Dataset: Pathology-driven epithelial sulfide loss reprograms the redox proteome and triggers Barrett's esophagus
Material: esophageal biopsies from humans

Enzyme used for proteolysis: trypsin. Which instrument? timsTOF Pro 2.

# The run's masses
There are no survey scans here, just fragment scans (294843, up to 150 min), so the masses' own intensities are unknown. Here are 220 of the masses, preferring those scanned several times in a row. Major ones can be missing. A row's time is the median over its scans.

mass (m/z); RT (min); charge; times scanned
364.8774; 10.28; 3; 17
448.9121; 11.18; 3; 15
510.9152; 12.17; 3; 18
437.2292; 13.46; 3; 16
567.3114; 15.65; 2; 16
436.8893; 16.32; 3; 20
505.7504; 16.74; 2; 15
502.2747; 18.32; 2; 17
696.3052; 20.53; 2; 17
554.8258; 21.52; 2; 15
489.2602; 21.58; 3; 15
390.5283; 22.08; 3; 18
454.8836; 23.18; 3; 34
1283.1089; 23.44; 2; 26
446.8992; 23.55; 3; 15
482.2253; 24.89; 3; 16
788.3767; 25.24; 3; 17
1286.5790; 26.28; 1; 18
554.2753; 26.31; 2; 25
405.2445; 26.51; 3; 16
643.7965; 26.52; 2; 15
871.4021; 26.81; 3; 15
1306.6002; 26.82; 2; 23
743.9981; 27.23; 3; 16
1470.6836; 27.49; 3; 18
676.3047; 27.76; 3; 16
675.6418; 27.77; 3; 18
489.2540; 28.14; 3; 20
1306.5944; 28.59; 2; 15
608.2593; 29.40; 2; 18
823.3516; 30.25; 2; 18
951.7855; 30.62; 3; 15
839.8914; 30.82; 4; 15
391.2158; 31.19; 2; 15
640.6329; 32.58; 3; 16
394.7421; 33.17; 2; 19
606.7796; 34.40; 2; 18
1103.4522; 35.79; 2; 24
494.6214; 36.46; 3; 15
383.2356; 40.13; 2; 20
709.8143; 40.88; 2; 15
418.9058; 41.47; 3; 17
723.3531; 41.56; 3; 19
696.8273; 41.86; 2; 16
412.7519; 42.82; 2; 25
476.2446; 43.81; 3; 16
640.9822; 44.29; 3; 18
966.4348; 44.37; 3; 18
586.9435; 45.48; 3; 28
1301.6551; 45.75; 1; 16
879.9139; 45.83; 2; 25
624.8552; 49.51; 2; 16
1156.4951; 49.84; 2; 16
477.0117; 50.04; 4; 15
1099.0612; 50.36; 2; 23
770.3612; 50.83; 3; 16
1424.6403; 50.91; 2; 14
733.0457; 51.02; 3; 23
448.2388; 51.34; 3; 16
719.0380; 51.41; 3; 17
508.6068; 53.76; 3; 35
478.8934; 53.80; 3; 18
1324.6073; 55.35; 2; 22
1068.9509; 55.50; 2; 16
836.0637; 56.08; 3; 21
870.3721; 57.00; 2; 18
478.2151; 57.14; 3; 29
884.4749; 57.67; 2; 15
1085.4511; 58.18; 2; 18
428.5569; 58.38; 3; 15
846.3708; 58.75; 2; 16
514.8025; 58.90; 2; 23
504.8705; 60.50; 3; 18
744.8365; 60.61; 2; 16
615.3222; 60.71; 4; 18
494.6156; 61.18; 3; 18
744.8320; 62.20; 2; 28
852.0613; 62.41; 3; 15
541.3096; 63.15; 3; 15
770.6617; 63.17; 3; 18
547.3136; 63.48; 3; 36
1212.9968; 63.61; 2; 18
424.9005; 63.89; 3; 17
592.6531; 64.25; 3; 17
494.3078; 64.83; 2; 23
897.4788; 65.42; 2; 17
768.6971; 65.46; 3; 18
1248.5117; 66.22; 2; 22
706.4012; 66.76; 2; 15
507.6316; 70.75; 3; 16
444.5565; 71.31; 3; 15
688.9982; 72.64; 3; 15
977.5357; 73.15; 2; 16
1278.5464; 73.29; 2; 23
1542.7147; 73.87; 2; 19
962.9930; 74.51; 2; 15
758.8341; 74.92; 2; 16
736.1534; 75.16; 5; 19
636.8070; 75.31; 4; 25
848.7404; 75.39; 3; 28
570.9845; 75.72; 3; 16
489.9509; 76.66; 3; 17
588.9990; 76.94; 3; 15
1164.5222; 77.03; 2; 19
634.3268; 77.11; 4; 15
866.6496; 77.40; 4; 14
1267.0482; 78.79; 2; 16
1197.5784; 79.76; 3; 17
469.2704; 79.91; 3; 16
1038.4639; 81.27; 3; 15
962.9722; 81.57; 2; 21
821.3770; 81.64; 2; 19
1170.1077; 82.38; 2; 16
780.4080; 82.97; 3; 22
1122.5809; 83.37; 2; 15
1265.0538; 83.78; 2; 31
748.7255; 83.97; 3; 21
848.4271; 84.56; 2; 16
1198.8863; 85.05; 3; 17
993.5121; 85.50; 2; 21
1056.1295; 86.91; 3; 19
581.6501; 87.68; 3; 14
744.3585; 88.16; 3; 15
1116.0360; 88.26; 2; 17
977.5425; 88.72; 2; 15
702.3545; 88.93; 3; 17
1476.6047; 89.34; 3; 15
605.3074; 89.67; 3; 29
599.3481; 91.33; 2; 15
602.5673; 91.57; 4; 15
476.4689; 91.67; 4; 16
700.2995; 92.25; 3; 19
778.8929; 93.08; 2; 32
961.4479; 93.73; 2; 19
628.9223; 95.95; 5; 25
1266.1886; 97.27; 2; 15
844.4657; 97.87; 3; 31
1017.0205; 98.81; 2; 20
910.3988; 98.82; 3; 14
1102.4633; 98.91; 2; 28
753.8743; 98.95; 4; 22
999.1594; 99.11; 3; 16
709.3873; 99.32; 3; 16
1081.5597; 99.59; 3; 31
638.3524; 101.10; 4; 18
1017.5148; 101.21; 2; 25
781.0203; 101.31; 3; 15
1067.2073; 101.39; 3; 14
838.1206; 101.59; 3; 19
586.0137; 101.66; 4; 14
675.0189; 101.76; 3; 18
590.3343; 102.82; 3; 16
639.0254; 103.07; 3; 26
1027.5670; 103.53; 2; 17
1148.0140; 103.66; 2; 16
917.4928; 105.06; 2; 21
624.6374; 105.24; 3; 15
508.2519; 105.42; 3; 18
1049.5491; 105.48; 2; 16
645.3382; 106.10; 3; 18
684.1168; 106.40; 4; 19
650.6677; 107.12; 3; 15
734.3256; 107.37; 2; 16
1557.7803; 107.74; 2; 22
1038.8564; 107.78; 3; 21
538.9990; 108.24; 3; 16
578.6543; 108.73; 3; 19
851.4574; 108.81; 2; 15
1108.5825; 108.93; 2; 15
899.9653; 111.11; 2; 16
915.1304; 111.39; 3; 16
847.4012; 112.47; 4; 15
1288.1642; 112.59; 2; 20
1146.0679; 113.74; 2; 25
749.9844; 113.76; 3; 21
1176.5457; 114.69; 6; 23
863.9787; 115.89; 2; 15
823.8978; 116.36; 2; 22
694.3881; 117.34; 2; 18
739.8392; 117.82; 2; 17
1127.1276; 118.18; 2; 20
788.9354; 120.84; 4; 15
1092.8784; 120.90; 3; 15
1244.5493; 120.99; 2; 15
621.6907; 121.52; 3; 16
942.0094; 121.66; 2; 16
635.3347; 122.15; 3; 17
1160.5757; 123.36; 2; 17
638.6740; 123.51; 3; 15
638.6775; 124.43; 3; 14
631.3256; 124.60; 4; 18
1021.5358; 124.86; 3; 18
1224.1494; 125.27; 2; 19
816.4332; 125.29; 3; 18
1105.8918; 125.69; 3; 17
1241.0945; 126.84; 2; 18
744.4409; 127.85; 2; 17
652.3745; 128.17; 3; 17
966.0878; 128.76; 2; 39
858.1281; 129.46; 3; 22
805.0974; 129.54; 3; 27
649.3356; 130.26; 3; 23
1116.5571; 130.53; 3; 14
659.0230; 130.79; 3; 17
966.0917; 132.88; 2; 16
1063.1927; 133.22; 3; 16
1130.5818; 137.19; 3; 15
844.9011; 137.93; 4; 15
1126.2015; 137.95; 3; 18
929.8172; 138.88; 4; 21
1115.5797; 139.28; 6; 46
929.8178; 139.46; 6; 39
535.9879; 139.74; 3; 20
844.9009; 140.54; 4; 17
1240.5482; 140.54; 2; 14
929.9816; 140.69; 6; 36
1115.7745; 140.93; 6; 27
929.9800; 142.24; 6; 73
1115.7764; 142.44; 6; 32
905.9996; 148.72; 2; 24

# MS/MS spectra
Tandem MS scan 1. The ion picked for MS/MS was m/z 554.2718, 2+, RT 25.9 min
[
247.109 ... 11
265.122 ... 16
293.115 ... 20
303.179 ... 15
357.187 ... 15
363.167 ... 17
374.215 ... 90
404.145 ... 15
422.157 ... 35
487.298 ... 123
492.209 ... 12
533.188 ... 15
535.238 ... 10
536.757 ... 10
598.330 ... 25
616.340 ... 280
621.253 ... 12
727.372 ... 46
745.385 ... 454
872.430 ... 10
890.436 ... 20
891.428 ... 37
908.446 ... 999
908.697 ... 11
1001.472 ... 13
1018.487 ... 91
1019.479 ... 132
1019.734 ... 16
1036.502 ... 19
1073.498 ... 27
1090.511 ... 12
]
Leading candidate: AQYEEIAQR
Confidence: 0.99
Protein: Keratin, type II cytoskeletal 4 (KRT4, P19013) (or a close relative), a common contaminant
Annotation: 293.115 = internal YE; 303.179 = y_2; 357.187 = y_3-NH3; 363.167 = b_3; 374.215 = y_3; 404.145 = internal YEE-H2O; 422.157 = internal YEE; 487.298 = y_4; 492.209 = b_4; 535.238 = internal YEEI; 598.330 = y_5-H2O; 616.340 = y_5; 621.253 = b_5; 727.372 = y_6-H2O; 745.385 = y_6; 890.436 = y_7-H2O; 891.428 = y_7-NH3; 908.446 = y_7; 1018.487 = y_8-H2O; 1019.479 = y_8-NH3; 1036.502 = y_8

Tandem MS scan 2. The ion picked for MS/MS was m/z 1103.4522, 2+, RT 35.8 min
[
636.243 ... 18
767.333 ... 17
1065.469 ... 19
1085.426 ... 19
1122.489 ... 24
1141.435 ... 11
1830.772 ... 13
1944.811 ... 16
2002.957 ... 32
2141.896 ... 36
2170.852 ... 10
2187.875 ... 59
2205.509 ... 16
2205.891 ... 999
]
Leading candidate: NM[Oxidation]GGPYGGGNYGPGGSGGSGGYGGR
Confidence: 0.90
Protein: Heterogeneous nuclear ribonucleoproteins A2/B1 (HNRNPA2B1, P22626)
Annotation: 636.243 = b_6; 1065.469 = y_13; 1122.489 = y_14; 1141.435 = b_12; 1830.772 = y_21; 1944.811 = y_23; 2205.891 = precursor

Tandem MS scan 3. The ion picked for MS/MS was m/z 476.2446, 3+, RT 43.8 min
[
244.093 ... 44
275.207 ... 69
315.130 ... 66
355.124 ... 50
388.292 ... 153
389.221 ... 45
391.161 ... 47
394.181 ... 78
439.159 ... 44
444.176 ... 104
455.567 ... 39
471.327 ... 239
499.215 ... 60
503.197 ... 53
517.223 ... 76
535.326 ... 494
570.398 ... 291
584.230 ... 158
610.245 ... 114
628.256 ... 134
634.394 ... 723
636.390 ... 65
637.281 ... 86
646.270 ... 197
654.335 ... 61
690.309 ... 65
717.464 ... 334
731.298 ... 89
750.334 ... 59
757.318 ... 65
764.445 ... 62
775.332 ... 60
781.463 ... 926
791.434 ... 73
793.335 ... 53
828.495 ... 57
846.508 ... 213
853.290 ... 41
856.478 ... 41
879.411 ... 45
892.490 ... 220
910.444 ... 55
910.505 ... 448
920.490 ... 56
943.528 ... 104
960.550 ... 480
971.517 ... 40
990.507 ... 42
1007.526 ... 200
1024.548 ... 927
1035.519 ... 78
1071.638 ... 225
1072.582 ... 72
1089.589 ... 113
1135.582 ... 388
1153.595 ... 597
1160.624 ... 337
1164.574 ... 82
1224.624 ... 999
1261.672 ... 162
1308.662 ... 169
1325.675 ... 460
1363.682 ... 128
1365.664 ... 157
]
Leading candidate: TTAENEFVM[Oxidation]LKK
Confidence: 0.99
Protein: Keratin, type II cytoskeletal 5 (KRT5, P13647) (or a close relative), a common contaminant
Annotation: 244.093 = internal EN; 275.207 = y_2; 315.130 = internal AEN; 388.292 = y_3; 389.221 = internal M[Oxidation]LK; 391.161 = internal NEF; 394.181 = internal FVM[Oxidation]; 471.327 = y_4-CH4SO; 499.215 = b_5-H2O; 517.223 = b_5; 535.326 = y_4; 570.398 = y_5-CH4SO; 628.256 = b_6-H2O; 634.394 = y_5; 646.270 = b_6; 654.335 = y_11-H2O²⁺; 717.464 = y_6-CH4SO; 775.332 = b_7-H2O; 781.463 = y_6; 793.335 = b_7; 846.508 = y_7-CH4SO; 892.490 = y_7-H2O; 910.505 = y_7; 960.550 = y_8-CH4SO; 1007.526 = y_8-NH3; 1024.548 = y_8; 1089.589 = y_9-CH4SO; 1135.582 = y_9-H2O; 1153.595 = y_9; 1160.624 = y_10-CH4SO; 1224.624 = y_10; 1261.672 = y_11-CH4SO; 1325.675 = y_11

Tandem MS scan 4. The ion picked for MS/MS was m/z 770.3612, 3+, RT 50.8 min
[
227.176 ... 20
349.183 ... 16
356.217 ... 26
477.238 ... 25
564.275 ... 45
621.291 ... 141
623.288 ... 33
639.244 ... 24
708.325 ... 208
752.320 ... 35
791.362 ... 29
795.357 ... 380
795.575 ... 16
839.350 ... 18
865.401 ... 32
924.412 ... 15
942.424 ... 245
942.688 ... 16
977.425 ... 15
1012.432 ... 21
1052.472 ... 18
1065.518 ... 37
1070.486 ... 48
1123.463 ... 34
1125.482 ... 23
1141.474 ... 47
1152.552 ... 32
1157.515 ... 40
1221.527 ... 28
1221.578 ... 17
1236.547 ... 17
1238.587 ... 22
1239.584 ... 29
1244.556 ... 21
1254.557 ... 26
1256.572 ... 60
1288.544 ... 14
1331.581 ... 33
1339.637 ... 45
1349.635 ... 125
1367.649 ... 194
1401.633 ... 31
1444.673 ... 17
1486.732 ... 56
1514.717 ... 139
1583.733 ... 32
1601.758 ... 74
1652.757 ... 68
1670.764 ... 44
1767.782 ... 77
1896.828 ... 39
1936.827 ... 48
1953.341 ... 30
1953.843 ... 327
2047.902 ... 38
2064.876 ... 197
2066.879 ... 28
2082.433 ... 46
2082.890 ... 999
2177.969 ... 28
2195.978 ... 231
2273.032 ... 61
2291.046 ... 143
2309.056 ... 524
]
Leading candidate: LLEGEDAHLSSSQFSSGSQSSR
Confidence: 0.99
Protein: Keratin, type I cytoskeletal 14 (KRT14, P02533) (or a close relative), a common contaminant
Annotation: 227.176 = b_2; 349.183 = y_3; 356.217 = b_3; 477.238 = y_4; 564.275 = y_5; 621.291 = y_6; 708.325 = y_7; 791.362 = y_15²⁺; 795.357 = y_8; 865.401 = b_8; 924.412 = y_9-H2O; 942.424 = y_9; 977.425 = y_19²⁺; 1052.472 = y_10-H2O; 1065.518 = b_10; 1070.486 = y_10; 1152.552 = b_11; 1157.515 = y_11; 1221.578 = b_12-H2O; 1239.584 = b_12; 1244.556 = y_12; 1331.581 = y_13; 1339.637 = a_13; 1349.635 = b_13-H2O; 1367.649 = b_13; 1444.673 = y_14; 1514.717 = b_14; 1583.733 = b_15-H2O; 1601.758 = b_15; 1652.757 = y_16; 1670.764 = b_16-H2O; 1767.782 = y_17; 1896.828 = y_18; 1936.827 = y_19-NH3; 1953.843 = y_19; 2047.902 = b_20; 2064.876 = y_20-H2O; 2082.890 = y_20; 2177.969 = y_21-H2O; 2195.978 = y_21; 2309.056 = precursor

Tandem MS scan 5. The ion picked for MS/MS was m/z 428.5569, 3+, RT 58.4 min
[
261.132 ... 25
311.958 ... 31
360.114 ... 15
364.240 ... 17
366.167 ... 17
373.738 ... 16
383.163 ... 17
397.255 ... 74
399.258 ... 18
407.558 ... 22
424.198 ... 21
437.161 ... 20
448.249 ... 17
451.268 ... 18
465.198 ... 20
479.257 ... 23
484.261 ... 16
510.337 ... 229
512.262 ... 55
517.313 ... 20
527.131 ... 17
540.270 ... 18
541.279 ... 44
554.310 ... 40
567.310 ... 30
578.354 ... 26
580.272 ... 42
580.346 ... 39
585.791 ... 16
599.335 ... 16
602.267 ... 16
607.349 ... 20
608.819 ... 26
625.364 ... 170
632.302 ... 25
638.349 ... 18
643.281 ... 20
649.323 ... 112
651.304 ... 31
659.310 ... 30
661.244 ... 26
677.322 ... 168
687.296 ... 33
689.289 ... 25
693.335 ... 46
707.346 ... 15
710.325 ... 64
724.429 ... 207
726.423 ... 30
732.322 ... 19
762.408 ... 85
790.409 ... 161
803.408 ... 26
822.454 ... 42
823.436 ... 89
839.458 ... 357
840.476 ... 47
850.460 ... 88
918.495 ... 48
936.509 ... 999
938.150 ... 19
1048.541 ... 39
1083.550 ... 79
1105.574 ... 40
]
Leading candidate: ISM[Oxidation]PDVDLHLK
Confidence: 0.99
Protein: Neuroblast differentiation-associated protein AHNAK (AHNAK, Q09666)
Annotation: 397.255 = y_3; 479.257 = internal DLHL; 510.337 = y_4; 585.791 = y_10²⁺; 607.349 = y_5-H2O; 625.364 = y_5; 659.310 = b_6; 677.322 = internal PDVDLH; 724.429 = y_6; 839.458 = y_7; 918.495 = y_8-H2O; 936.509 = y_8; 1083.550 = y_9

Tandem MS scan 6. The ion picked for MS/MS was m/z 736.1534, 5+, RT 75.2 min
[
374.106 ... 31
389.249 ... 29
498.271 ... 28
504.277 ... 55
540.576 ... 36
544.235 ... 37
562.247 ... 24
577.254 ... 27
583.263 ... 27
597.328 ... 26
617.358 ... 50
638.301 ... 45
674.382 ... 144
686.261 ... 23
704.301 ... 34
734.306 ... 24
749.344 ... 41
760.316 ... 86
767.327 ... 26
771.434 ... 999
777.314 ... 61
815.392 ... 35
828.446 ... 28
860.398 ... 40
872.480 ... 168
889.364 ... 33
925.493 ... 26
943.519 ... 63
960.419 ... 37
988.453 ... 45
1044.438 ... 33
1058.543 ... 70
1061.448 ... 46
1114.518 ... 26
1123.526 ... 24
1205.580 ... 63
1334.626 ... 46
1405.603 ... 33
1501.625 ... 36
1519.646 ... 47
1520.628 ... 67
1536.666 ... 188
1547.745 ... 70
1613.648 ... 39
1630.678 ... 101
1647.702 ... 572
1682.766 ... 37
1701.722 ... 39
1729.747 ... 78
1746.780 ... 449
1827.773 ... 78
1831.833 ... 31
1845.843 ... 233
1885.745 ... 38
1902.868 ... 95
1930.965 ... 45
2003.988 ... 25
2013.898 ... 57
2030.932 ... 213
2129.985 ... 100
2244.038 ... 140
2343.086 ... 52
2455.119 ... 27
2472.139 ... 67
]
Leading candidate: KNHEEEM[Oxidation]KEFSNQVVGQVNVEM[Oxidation]DATPGIDLTR
Confidence: 0.99
Protein: Keratin, type I cytoskeletal 13 (KRT13, P13646) (or a close relative), a common contaminant
Annotation: 389.249 = y_3; 504.277 = y_4; 577.254 = b_9-H2O²⁺; 617.358 = y_5; 674.382 = y_6; 760.316 = b_12²⁺; 767.327 = b_6; 771.434 = y_7; 815.392 = y_15-NH3²⁺; 872.480 = y_8; 943.519 = y_9; 1058.543 = y_10; 1205.580 = y_11; 1334.626 = y_12; 1405.603 = b_11; 1501.625 = b_12-H2O; 1519.646 = b_12; 1547.745 = y_14; 1630.678 = b_13-NH3; 1647.702 = b_13; 1682.766 = b_14-CH4SO; 1729.747 = b_14-NH3; 1746.780 = b_14; 1845.843 = b_15; 1902.868 = b_16; 1930.965 = y_18; 2013.898 = b_17-NH3; 2030.932 = b_17; 2129.985 = b_18; 2244.038 = b_19; 2343.086 = b_20; 2455.119 = b_21-NH3; 2472.139 = b_21

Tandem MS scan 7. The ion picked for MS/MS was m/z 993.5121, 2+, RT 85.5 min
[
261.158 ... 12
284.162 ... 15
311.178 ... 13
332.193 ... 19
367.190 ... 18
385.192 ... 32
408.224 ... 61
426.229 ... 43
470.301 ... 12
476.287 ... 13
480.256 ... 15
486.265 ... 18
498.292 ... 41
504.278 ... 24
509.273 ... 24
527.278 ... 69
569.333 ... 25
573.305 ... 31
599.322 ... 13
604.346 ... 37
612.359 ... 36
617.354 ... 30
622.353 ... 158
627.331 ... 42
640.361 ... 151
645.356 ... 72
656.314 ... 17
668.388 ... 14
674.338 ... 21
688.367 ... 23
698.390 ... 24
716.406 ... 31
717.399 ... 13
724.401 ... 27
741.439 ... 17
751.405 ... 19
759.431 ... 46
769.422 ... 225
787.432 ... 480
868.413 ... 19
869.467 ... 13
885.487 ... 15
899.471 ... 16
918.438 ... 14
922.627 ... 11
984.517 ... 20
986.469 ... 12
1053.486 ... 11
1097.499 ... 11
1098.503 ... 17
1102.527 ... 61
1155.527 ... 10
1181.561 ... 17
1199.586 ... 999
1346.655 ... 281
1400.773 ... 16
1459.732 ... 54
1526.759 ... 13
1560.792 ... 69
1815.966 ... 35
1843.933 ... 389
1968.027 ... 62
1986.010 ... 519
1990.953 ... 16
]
Leading candidate: AAPSVTLFPPSSEELQANK
Confidence: 0.99
Protein: Immunoglobulin lambda constant 2 (IGLC2, P0DOY2) (or a close relative)
Annotation: 261.158 = y_2; 332.193 = y_3; 408.224 = b_5-H2O; 426.229 = b_5; 498.292 = internal PSVTL; 509.273 = b_6-H2O; 527.278 = b_6; 622.353 = b_7-H2O; 640.361 = b_7; 645.356 = internal PSVTLF; 759.431 = a_8; 769.422 = b_8-H2O; 787.432 = b_8; 918.438 = y_8; 984.517 = precursor-H2O²⁺; 1102.527 = y_10; 1181.561 = y_11-H2O; 1199.586 = y_11; 1346.655 = y_12; 1459.732 = y_13; 1526.759 = b_15; 1560.792 = y_14; 1843.933 = y_17; 1986.010 = precursor

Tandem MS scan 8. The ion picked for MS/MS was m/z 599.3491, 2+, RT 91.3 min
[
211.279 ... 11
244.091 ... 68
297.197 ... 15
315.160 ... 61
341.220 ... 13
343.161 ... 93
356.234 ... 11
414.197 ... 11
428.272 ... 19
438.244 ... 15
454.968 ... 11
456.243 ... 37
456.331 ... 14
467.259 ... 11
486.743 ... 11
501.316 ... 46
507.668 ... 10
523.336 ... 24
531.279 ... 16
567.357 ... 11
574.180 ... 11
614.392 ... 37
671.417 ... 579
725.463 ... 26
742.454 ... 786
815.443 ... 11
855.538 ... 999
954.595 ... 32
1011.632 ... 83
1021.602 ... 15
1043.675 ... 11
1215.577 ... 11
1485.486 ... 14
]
Leading candidate: DAGVIAGLNVLR
Confidence: 0.99
Protein: Heat shock 70 kDa protein 1A (HSPA1A, P0DMV8) (or a close relative)
Annotation: 244.091 = b_3; 343.161 = b_4; 428.272 = y_8²⁺; 456.243 = b_5; 501.316 = y_4; 614.392 = y_5; 671.417 = y_6; 742.454 = y_7; 855.538 = y_8; 954.595 = y_9; 1011.632 = y_10

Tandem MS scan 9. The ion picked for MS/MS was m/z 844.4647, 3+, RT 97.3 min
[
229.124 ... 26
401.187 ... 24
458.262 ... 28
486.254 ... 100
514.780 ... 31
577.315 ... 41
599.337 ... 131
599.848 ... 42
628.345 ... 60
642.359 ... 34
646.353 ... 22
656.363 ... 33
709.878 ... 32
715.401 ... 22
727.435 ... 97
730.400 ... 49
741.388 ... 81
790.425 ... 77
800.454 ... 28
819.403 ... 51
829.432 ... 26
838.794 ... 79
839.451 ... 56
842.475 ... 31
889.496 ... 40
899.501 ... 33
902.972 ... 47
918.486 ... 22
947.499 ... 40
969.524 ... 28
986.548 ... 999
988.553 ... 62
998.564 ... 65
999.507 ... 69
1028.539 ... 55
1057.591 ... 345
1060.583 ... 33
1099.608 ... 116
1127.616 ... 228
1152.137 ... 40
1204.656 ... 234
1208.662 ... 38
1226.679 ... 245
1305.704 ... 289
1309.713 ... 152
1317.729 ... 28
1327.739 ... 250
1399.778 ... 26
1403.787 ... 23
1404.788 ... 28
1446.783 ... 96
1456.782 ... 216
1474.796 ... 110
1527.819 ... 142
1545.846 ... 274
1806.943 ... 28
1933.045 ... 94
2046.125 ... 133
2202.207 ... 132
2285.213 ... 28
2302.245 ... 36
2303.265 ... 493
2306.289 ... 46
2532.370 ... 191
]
Leading candidate: VETGVLKPGM[Oxidation]VVTFAPVNVTTEVK
Confidence: 0.99
Protein: Elongation factor 1-alpha 1 (EEF1A1, P68104) (or a close relative)
Annotation: 401.187 = internal PGM[Oxidation]V; 458.262 = y_4-H2O; 486.254 = b_5; 514.780 = b_10²⁺; 577.315 = y_5; 599.337 = b_6; 727.435 = b_7; 790.425 = y_7; 838.794 = precursor-NH3³⁺; 889.496 = y_8; 902.972 = y_17²⁺; 969.524 = y_9-NH3; 986.548 = y_9; 1028.539 = b_10; 1057.591 = y_10; 1127.616 = b_11; 1152.137 = y_22²⁺; 1204.656 = y_11; 1208.662 = b_12-H2O; 1226.679 = b_12; 1305.704 = y_12; 1309.713 = b_13-H2O; 1327.739 = b_13; 1404.788 = y_13; 1456.782 = b_14-H2O; 1474.796 = b_14; 1527.819 = b_15-H2O; 1545.846 = b_15; 1933.045 = y_18; 2046.125 = y_19; 2202.207 = y_21; 2303.265 = y_22

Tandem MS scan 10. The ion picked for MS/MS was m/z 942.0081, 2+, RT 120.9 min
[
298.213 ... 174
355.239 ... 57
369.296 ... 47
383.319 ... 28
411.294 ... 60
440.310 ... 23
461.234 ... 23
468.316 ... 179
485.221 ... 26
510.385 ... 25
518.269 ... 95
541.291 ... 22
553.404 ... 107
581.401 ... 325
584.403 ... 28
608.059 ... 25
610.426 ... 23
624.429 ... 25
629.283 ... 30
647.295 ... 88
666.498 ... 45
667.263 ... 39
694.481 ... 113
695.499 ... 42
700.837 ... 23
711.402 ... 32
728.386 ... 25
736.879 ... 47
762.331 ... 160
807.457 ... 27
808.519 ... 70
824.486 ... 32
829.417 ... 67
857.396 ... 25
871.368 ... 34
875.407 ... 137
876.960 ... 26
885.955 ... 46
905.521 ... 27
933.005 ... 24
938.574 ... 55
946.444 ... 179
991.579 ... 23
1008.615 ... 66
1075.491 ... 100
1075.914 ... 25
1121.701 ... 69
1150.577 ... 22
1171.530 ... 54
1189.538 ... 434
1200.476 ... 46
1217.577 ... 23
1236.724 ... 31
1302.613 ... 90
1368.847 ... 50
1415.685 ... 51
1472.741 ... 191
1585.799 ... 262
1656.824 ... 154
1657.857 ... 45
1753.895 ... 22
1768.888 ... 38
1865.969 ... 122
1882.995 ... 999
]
Leading candidate: ILAIGLINEALDEGDAQK
Confidence: 0.99
Protein: Ras GTPase-activating-like protein IQGAP1 (IQGAP1, P46940)
Annotation: 298.213 = b_3; 411.294 = b_4; 461.234 = y_4; 468.316 = b_5; 553.404 = a_6; 581.401 = b_6; 629.283 = y_6-H2O; 647.295 = y_6; 694.481 = b_7; 736.879 = y_14²⁺; 762.331 = y_7; 808.519 = b_8; 857.396 = y_8-H2O; 875.407 = y_8; 876.960 = y_17-NH3²⁺; 933.005 = precursor-H2O²⁺; 946.444 = y_9; 991.579 = b_10-NH3; 1008.615 = b_10; 1075.491 = y_10; 1121.701 = b_11; 1171.530 = y_11-H2O; 1189.538 = y_11; 1236.724 = b_12; 1302.613 = y_12; 1415.685 = y_13; 1472.741 = y_14; 1585.799 = y_15; 1656.824 = y_16; 1882.995 = precursor

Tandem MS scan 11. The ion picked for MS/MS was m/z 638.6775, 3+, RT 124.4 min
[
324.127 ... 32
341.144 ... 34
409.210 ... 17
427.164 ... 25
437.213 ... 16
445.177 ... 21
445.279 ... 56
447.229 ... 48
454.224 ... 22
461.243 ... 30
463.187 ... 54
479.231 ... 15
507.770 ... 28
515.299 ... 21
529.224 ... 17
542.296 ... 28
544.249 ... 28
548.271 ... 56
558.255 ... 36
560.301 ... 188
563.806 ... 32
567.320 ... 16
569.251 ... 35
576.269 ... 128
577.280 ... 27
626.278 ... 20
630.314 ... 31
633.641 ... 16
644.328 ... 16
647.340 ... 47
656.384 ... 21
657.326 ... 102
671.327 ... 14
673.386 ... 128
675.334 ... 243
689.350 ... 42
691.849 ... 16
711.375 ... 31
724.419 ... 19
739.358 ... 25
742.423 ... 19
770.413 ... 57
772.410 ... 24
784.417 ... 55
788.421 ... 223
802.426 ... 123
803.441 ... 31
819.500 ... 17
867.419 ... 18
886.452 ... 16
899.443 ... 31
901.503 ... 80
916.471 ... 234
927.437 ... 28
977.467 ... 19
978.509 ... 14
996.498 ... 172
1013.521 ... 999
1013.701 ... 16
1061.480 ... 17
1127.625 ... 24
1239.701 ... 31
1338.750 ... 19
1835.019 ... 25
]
Leading candidate: DLSM[Oxidation]IVLLPNEIDGLQK
Confidence: 0.99
Protein: Serpin B3 (SERPINB3, P29508) (or a close relative)
Annotation: 341.144 = internal PNE; 445.177 = b_4-H2O; 445.279 = y_4; 447.229 = internal SM[Oxidation]IV; 461.243 = internal LSM[Oxidation]I; 463.187 = b_4; 542.296 = y_5-H2O; 548.271 = a_5; 558.255 = b_5-H2O; 560.301 = y_5; 563.806 = y_10²⁺; 569.251 = internal PNEID; 576.269 = b_5; 626.278 = internal PNEIDG; 647.340 = a_6; 657.326 = b_6-H2O; 673.386 = y_6; 675.334 = b_6; 724.419 = b_7-CH4SO; 770.413 = b_7-H2O; 784.417 = y_7-H2O; 788.421 = b_7; 802.426 = y_7; 899.443 = y_8-NH3; 901.503 = b_8; 916.471 = y_8; 996.498 = y_9-NH3; 1013.521 = y_9; 1239.701 = y_11; 1338.750 = y_12

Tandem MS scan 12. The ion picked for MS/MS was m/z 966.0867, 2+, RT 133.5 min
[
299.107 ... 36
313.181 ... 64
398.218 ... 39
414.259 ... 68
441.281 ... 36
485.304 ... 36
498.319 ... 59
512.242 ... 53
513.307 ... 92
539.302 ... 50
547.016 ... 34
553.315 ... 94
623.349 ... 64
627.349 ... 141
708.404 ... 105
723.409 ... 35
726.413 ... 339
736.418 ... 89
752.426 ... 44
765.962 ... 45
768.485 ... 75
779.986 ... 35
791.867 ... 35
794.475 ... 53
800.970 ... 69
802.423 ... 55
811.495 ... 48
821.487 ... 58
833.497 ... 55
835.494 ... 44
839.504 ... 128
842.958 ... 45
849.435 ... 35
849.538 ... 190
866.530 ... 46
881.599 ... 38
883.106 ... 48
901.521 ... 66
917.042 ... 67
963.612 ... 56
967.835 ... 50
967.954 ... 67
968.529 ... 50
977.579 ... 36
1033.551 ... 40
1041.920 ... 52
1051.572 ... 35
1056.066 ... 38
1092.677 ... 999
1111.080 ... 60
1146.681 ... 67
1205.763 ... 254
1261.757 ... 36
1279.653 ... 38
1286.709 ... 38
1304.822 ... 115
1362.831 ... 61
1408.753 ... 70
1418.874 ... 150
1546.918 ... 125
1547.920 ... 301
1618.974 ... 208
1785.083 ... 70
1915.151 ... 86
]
Leading candidate: VTIAQGGVLPNIQAVLLPK
Confidence: 0.99
Protein: Histone H2A type 1-D (H2AC7, P20671) (or a close relative)
Annotation: 498.319 = y_9²⁺; 513.307 = b_5; 623.349 = internal PNIQAV; 627.349 = b_7; 708.404 = b_8-H2O; 726.413 = b_8; 768.485 = y_7; 800.970 = y_16-NH3²⁺; 821.487 = b_9-H2O; 839.504 = b_9; 881.599 = y_8; 1033.551 = b_11-NH3; 1092.677 = y_10; 1205.763 = y_11; 1304.822 = y_12; 1418.874 = y_14; 1546.918 = y_15; 1785.083 = b_18

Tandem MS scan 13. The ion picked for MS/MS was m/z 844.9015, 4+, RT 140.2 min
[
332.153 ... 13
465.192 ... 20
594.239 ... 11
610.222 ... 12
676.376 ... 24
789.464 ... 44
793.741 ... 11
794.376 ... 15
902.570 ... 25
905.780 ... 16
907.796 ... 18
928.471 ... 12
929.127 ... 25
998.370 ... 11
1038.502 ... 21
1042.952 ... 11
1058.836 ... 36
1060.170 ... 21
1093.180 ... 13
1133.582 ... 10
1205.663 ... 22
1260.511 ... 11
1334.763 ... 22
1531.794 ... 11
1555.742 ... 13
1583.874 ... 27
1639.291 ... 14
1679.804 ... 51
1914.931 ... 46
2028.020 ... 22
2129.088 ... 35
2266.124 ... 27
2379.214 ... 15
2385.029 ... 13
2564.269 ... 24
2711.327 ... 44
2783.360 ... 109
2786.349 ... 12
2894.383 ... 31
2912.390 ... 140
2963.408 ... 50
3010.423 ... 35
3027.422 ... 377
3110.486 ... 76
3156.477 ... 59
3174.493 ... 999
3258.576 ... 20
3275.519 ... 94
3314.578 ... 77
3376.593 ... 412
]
Leading candidate: TTFDEAM[Oxidation]ADLHTLSEDSYKDSTLIM[Oxidation]QLLR
Confidence: 0.99
Protein: 14-3-3 protein sigma (SFN, P31947)
Annotation: 465.192 = b_4; 594.239 = b_5; 676.376 = y_5; 789.464 = y_6; 793.741 = y_20³⁺; 794.376 = y_27⁴⁺; 928.471 = y_24³⁺; 998.370 = b_9; 1058.836 = y_27³⁺; 1133.582 = y_19²⁺; 1205.663 = y_10; 1583.874 = y_13; 1914.931 = y_16; 2028.020 = y_17; 2129.088 = y_18; 2266.124 = y_19; 2379.214 = y_20; 2783.360 = y_24; 2894.383 = y_25-H2O; 2912.390 = y_25; 2963.408 = y_26-CH4SO; 3010.423 = y_26-NH3; 3027.422 = y_26; 3110.486 = y_27-CH4SO; 3156.477 = y_27-H2O; 3174.493 = y_27; 3258.576 = y_28-NH3; 3275.519 = y_28; 3376.593 = precursor

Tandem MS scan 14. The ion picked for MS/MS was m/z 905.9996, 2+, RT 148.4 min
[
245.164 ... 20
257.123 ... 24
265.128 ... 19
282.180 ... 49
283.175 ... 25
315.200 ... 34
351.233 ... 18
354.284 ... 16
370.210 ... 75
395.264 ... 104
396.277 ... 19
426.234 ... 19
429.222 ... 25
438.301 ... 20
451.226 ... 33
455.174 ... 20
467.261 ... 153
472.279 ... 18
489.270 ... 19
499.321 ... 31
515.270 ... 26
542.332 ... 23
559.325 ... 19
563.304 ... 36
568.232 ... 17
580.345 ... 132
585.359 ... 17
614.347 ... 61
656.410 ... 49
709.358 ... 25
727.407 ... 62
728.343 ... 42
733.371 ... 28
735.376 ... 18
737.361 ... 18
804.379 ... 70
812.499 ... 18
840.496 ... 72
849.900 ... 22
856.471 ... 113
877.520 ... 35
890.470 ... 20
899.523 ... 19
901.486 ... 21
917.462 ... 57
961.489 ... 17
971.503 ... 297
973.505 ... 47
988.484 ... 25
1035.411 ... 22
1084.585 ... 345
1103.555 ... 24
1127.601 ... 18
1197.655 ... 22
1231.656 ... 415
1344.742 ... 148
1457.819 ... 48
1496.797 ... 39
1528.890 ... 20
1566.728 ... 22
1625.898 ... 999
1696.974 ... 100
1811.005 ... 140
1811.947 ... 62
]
Leading candidate: NAPAIIFIDELDAIAPK
Confidence: 0.99
Protein: Transitional endoplasmic reticulum ATPase (VCP, P55072)
Annotation: 265.128 = b_3-H2O; 282.180 = internal PAI; 315.200 = y_3; 395.264 = internal PAII; 467.261 = b_5; 489.270 = internal IFID; 499.321 = y_5; 542.332 = internal PAIIF; 580.345 = b_6; 614.347 = y_6; 727.407 = b_7; 812.499 = a_8; 840.496 = b_8; 856.471 = y_8; 971.503 = y_9; 1084.585 = b_10; 1197.655 = b_11; 1231.656 = y_11; 1344.742 = y_12; 1457.819 = y_13; 1496.797 = b_14; 1528.890 = y_14; 1625.898 = y_15; 1696.974 = y_16

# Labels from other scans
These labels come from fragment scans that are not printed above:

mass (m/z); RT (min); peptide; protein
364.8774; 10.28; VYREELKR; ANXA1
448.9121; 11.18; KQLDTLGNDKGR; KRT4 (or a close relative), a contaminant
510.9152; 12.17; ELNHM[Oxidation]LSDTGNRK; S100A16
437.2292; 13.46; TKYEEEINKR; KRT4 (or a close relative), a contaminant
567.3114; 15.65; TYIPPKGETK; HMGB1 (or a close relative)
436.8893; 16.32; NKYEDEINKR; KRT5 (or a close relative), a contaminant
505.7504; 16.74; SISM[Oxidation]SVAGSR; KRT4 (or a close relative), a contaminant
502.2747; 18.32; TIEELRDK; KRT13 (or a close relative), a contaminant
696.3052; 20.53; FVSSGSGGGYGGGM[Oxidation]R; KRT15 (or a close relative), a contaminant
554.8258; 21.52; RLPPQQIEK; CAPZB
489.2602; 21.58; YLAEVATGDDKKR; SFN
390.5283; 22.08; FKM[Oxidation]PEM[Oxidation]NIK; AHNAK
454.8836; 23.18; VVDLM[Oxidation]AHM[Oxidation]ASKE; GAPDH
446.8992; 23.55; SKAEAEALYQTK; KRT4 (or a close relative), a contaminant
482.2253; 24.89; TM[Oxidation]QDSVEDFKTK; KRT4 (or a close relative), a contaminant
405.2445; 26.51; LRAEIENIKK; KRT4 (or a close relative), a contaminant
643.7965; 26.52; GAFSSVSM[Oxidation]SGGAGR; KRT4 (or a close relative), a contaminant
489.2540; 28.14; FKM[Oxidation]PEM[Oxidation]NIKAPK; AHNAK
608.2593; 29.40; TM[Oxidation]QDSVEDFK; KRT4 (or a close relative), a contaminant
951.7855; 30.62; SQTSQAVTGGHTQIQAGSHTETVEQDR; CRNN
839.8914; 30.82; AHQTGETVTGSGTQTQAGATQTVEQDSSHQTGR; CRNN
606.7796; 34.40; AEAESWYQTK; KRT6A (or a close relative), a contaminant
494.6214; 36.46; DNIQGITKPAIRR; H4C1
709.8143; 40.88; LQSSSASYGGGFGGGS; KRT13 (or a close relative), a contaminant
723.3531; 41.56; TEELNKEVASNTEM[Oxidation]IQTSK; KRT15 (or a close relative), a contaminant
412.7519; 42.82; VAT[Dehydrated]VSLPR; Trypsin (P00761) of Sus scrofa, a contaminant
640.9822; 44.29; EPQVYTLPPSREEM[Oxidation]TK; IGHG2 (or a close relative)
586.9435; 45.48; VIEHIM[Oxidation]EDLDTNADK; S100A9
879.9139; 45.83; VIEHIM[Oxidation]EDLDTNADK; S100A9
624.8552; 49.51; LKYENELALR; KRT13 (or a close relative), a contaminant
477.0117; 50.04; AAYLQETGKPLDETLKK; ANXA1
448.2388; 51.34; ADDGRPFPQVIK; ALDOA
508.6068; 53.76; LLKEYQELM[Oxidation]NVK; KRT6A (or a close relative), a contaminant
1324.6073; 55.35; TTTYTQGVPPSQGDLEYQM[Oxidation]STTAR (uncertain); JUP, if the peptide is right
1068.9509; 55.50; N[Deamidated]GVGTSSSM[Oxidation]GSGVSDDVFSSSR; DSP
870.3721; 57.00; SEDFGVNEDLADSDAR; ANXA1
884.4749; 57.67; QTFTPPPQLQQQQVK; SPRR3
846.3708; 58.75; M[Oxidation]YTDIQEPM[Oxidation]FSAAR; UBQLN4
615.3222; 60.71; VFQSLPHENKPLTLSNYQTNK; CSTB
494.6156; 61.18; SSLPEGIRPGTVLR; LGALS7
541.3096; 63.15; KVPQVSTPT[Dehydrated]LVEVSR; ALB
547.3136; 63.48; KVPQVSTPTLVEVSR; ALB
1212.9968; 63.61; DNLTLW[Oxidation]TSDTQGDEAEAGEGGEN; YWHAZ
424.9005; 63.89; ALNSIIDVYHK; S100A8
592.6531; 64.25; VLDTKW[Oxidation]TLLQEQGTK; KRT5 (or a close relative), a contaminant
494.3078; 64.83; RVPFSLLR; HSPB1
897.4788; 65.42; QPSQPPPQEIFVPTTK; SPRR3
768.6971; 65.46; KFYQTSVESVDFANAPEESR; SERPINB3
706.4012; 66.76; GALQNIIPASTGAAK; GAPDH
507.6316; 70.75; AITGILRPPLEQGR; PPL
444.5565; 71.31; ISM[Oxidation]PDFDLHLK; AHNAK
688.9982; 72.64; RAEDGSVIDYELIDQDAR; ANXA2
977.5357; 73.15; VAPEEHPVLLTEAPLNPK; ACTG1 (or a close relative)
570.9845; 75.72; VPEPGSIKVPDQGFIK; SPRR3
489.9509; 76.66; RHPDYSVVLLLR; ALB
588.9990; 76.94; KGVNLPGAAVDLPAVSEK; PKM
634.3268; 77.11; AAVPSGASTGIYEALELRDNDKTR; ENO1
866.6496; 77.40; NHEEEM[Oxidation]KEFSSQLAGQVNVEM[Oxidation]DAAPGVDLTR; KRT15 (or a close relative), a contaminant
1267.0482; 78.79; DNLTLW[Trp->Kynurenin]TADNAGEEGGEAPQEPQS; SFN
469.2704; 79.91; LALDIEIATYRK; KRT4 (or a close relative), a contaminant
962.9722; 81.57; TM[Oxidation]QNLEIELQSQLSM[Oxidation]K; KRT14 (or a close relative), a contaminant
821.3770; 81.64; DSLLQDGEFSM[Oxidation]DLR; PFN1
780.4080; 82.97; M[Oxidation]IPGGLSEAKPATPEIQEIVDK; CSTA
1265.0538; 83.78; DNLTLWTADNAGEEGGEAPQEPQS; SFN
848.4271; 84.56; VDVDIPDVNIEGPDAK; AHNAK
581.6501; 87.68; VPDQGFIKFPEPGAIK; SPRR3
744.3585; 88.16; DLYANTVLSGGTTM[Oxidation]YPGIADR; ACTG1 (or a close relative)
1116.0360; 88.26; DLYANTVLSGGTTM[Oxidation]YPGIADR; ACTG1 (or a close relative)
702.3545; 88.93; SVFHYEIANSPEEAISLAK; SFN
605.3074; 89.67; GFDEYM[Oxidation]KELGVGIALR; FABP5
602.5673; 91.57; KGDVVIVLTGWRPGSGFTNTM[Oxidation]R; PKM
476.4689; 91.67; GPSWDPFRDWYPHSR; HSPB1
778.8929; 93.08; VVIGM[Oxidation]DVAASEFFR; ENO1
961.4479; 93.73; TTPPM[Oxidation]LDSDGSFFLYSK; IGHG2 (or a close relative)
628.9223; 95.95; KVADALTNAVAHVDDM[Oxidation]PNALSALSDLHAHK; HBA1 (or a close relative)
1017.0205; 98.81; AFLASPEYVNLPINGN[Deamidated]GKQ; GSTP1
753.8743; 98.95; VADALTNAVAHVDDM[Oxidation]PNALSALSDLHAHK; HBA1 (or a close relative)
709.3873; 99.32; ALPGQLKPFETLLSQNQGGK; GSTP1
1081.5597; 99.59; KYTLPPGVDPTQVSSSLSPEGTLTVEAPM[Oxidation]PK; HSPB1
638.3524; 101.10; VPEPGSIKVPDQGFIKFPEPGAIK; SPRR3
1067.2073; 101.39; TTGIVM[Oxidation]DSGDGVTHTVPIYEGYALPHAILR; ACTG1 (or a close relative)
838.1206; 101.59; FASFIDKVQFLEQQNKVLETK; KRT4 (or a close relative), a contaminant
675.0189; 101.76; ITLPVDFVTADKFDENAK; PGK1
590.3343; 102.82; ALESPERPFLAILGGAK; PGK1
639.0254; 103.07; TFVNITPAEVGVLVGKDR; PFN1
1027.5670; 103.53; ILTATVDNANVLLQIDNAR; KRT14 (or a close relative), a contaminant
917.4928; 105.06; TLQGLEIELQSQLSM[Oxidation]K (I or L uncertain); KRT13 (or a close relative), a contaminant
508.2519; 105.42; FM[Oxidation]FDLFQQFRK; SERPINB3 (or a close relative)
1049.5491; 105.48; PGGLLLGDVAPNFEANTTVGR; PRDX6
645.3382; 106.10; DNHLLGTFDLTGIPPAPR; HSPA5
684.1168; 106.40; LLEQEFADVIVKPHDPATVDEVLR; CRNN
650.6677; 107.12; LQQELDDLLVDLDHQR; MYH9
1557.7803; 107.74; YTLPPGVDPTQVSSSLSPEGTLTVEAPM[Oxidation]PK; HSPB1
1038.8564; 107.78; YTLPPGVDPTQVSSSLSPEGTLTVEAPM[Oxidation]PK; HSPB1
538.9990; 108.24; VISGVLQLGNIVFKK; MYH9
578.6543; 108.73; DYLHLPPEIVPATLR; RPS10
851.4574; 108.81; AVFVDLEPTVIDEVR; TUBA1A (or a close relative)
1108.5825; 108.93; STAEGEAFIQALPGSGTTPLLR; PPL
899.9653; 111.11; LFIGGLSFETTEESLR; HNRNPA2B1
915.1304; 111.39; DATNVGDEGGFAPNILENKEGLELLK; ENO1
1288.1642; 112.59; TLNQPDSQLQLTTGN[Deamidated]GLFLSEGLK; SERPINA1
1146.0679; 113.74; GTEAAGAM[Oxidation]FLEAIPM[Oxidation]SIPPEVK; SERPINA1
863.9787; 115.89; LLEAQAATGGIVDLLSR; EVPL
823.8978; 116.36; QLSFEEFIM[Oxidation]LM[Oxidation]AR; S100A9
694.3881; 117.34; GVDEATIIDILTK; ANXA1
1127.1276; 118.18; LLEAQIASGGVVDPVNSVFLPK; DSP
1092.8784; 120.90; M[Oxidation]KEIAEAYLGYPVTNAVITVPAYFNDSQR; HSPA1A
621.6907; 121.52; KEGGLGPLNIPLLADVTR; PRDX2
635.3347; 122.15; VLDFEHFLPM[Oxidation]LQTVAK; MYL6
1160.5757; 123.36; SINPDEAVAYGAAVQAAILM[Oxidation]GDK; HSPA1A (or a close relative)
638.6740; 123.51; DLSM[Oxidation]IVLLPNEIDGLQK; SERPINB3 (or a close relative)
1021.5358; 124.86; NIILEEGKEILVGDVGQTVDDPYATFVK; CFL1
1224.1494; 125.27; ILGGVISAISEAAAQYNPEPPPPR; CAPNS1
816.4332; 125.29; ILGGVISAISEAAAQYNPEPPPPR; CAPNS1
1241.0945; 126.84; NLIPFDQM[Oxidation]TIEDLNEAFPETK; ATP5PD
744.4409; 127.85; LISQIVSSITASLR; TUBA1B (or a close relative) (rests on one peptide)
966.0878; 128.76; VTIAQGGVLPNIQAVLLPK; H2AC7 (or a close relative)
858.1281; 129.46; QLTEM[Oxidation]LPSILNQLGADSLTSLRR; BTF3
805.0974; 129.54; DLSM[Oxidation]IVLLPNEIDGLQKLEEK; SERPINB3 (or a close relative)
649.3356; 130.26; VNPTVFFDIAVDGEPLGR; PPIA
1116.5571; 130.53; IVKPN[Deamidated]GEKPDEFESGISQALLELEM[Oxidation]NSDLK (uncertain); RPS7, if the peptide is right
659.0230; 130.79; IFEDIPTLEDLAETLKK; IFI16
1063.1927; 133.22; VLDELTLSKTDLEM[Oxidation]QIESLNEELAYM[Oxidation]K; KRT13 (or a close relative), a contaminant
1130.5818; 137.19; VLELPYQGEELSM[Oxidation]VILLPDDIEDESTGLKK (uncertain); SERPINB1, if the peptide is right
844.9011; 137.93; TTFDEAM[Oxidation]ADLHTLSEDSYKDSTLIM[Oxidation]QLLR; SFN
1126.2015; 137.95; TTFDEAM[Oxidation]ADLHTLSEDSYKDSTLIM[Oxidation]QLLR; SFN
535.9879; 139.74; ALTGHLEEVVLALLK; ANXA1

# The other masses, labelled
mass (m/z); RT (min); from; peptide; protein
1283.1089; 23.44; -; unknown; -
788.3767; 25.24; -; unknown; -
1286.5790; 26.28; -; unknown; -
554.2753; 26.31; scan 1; AQYEEIAQR; KRT4 (or a close relative), a contaminant
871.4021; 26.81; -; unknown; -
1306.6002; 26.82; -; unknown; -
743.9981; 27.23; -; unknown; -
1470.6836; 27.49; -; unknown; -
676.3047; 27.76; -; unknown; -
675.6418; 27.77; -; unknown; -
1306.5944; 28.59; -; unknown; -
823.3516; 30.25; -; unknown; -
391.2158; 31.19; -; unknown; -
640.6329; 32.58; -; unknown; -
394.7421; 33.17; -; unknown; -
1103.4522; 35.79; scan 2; NM[Oxidation]GGPYGGGNYGPGGSGGSGGYGGR; HNRNPA2B1
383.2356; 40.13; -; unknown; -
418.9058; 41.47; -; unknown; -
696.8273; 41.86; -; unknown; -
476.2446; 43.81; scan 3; TTAENEFVM[Oxidation]LKK; KRT5 (or a close relative), a contaminant
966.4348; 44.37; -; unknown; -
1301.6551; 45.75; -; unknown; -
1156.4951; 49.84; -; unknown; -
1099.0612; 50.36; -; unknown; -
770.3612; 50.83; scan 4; LLEGEDAHLSSSQFSSGSQSSR; KRT14 (or a close relative), a contaminant
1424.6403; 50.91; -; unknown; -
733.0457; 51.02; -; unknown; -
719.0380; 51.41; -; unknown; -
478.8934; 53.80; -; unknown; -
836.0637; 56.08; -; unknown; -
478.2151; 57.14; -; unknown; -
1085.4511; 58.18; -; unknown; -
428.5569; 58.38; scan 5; ISM[Oxidation]PDVDLHLK; AHNAK
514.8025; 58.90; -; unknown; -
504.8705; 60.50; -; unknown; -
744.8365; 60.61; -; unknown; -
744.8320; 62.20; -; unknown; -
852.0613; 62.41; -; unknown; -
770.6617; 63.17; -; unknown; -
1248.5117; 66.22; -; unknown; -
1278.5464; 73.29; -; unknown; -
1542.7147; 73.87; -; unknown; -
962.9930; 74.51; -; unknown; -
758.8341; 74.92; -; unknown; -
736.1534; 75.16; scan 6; KNHEEEM[Oxidation]KEFSNQVVGQVNVEM[Oxidation]DATPGIDLTR; KRT13 (or a close relative), a contaminant
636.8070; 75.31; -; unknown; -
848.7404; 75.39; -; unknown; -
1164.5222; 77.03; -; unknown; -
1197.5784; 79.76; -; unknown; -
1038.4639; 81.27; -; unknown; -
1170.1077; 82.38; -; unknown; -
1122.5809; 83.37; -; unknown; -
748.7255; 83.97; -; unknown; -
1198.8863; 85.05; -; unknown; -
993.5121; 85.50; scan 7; AAPSVTLFPPSSEELQANK; IGLC2 (or a close relative)
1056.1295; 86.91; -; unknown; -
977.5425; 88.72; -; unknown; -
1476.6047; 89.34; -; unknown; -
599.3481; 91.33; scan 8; DAGVIAGLNVLR; HSPA1A (or a close relative)
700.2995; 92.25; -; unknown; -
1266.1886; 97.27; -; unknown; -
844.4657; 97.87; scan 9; VETGVLKPGM[Oxidation]VVTFAPVNVTTEVK; EEF1A1 (or a close relative)
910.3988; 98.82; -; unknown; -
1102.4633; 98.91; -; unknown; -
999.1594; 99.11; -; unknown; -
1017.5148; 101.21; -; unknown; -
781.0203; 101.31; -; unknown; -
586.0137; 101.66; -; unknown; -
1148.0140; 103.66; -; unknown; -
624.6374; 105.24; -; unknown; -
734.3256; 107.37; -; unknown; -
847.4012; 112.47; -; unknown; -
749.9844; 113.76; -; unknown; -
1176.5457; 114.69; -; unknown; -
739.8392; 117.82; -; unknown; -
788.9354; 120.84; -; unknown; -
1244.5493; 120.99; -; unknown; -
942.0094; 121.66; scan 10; ILAIGLINEALDEGDAQK; IQGAP1
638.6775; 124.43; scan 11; DLSM[Oxidation]IVLLPNEIDGLQK; SERPINB3 (or a close relative)
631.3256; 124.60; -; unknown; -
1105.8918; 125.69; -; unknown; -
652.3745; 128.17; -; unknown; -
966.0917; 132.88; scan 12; VTIAQGGVLPNIQAVLLPK; H2AC7 (or a close relative)
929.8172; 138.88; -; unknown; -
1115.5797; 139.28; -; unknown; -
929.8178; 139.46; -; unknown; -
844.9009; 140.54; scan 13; TTFDEAM[Oxidation]ADLHTLSEDSYKDSTLIM[Oxidation]QLLR; SFN
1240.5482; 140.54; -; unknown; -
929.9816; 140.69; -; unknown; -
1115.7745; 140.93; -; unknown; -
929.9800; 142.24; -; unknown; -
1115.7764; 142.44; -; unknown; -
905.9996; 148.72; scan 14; NAPAIIFIDELDAIAPK; VCP

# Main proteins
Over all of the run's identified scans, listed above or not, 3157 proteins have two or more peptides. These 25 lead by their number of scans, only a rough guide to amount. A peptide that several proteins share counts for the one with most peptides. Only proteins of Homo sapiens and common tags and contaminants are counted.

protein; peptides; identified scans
Keratin, type I cytoskeletal 13 (KRT13, P13646), a common contaminant; 149; 1833
Keratin, type II cytoskeletal 4 (KRT4, P19013), a common contaminant; 203; 1727
Neuroblast differentiation-associated protein AHNAK (AHNAK, Q09666); 443; 1292
Keratin, type II cytoskeletal 5 (KRT5, P13647), a common contaminant; 122; 669
Desmoplakin (DSP, P15924); 277; 645
Annexin A1 (ANXA1, P04083); 97; 455
Myosin-9 (MYH9, P35579); 156; 405
Hemoglobin subunit beta (HBB, P68871); 36; 401
Plectin (PLEC, Q15149); 237; 360
Keratin, type II cytoskeletal 6A (KRT6A, P02538), a common contaminant; 75; 348
Periplakin (PPL, O60437); 147; 319
Keratin, type I cytoskeletal 14 (KRT14, P02533), a common contaminant; 71; 318
Heat shock protein beta-1 (HSPB1, P04792); 54; 314
Serpin B3 (SERPINB3, P29508); 66; 306
Envoplakin (EVPL, Q92817); 146; 281
Actin, cytoplasmic 2 (ACTG1, P63261) (or a close relative); 70; 274
Hemoglobin subunit alpha (HBA1, P69905); 50; 256
Protein AHNAK2 (AHNAK2, Q8IVF2); 153; 241
Cornulin (CRNN, Q9UBG3); 64; 233
Spectrin alpha chain, non-erythrocytic 1 (SPTAN1, Q13813); 138; 219
Pyruvate kinase PKM (PKM, P14618); 60; 207
Alpha-enolase (ENO1, P06733); 54; 201
Glyceraldehyde-3-phosphate dehydrogenase (GAPDH, P04406); 53; 196
Heat shock cognate 71 kDa protein (HSPA8, P11142); 57; 191
Apolipoprotein B-100 (APOB, P04114); 132; 187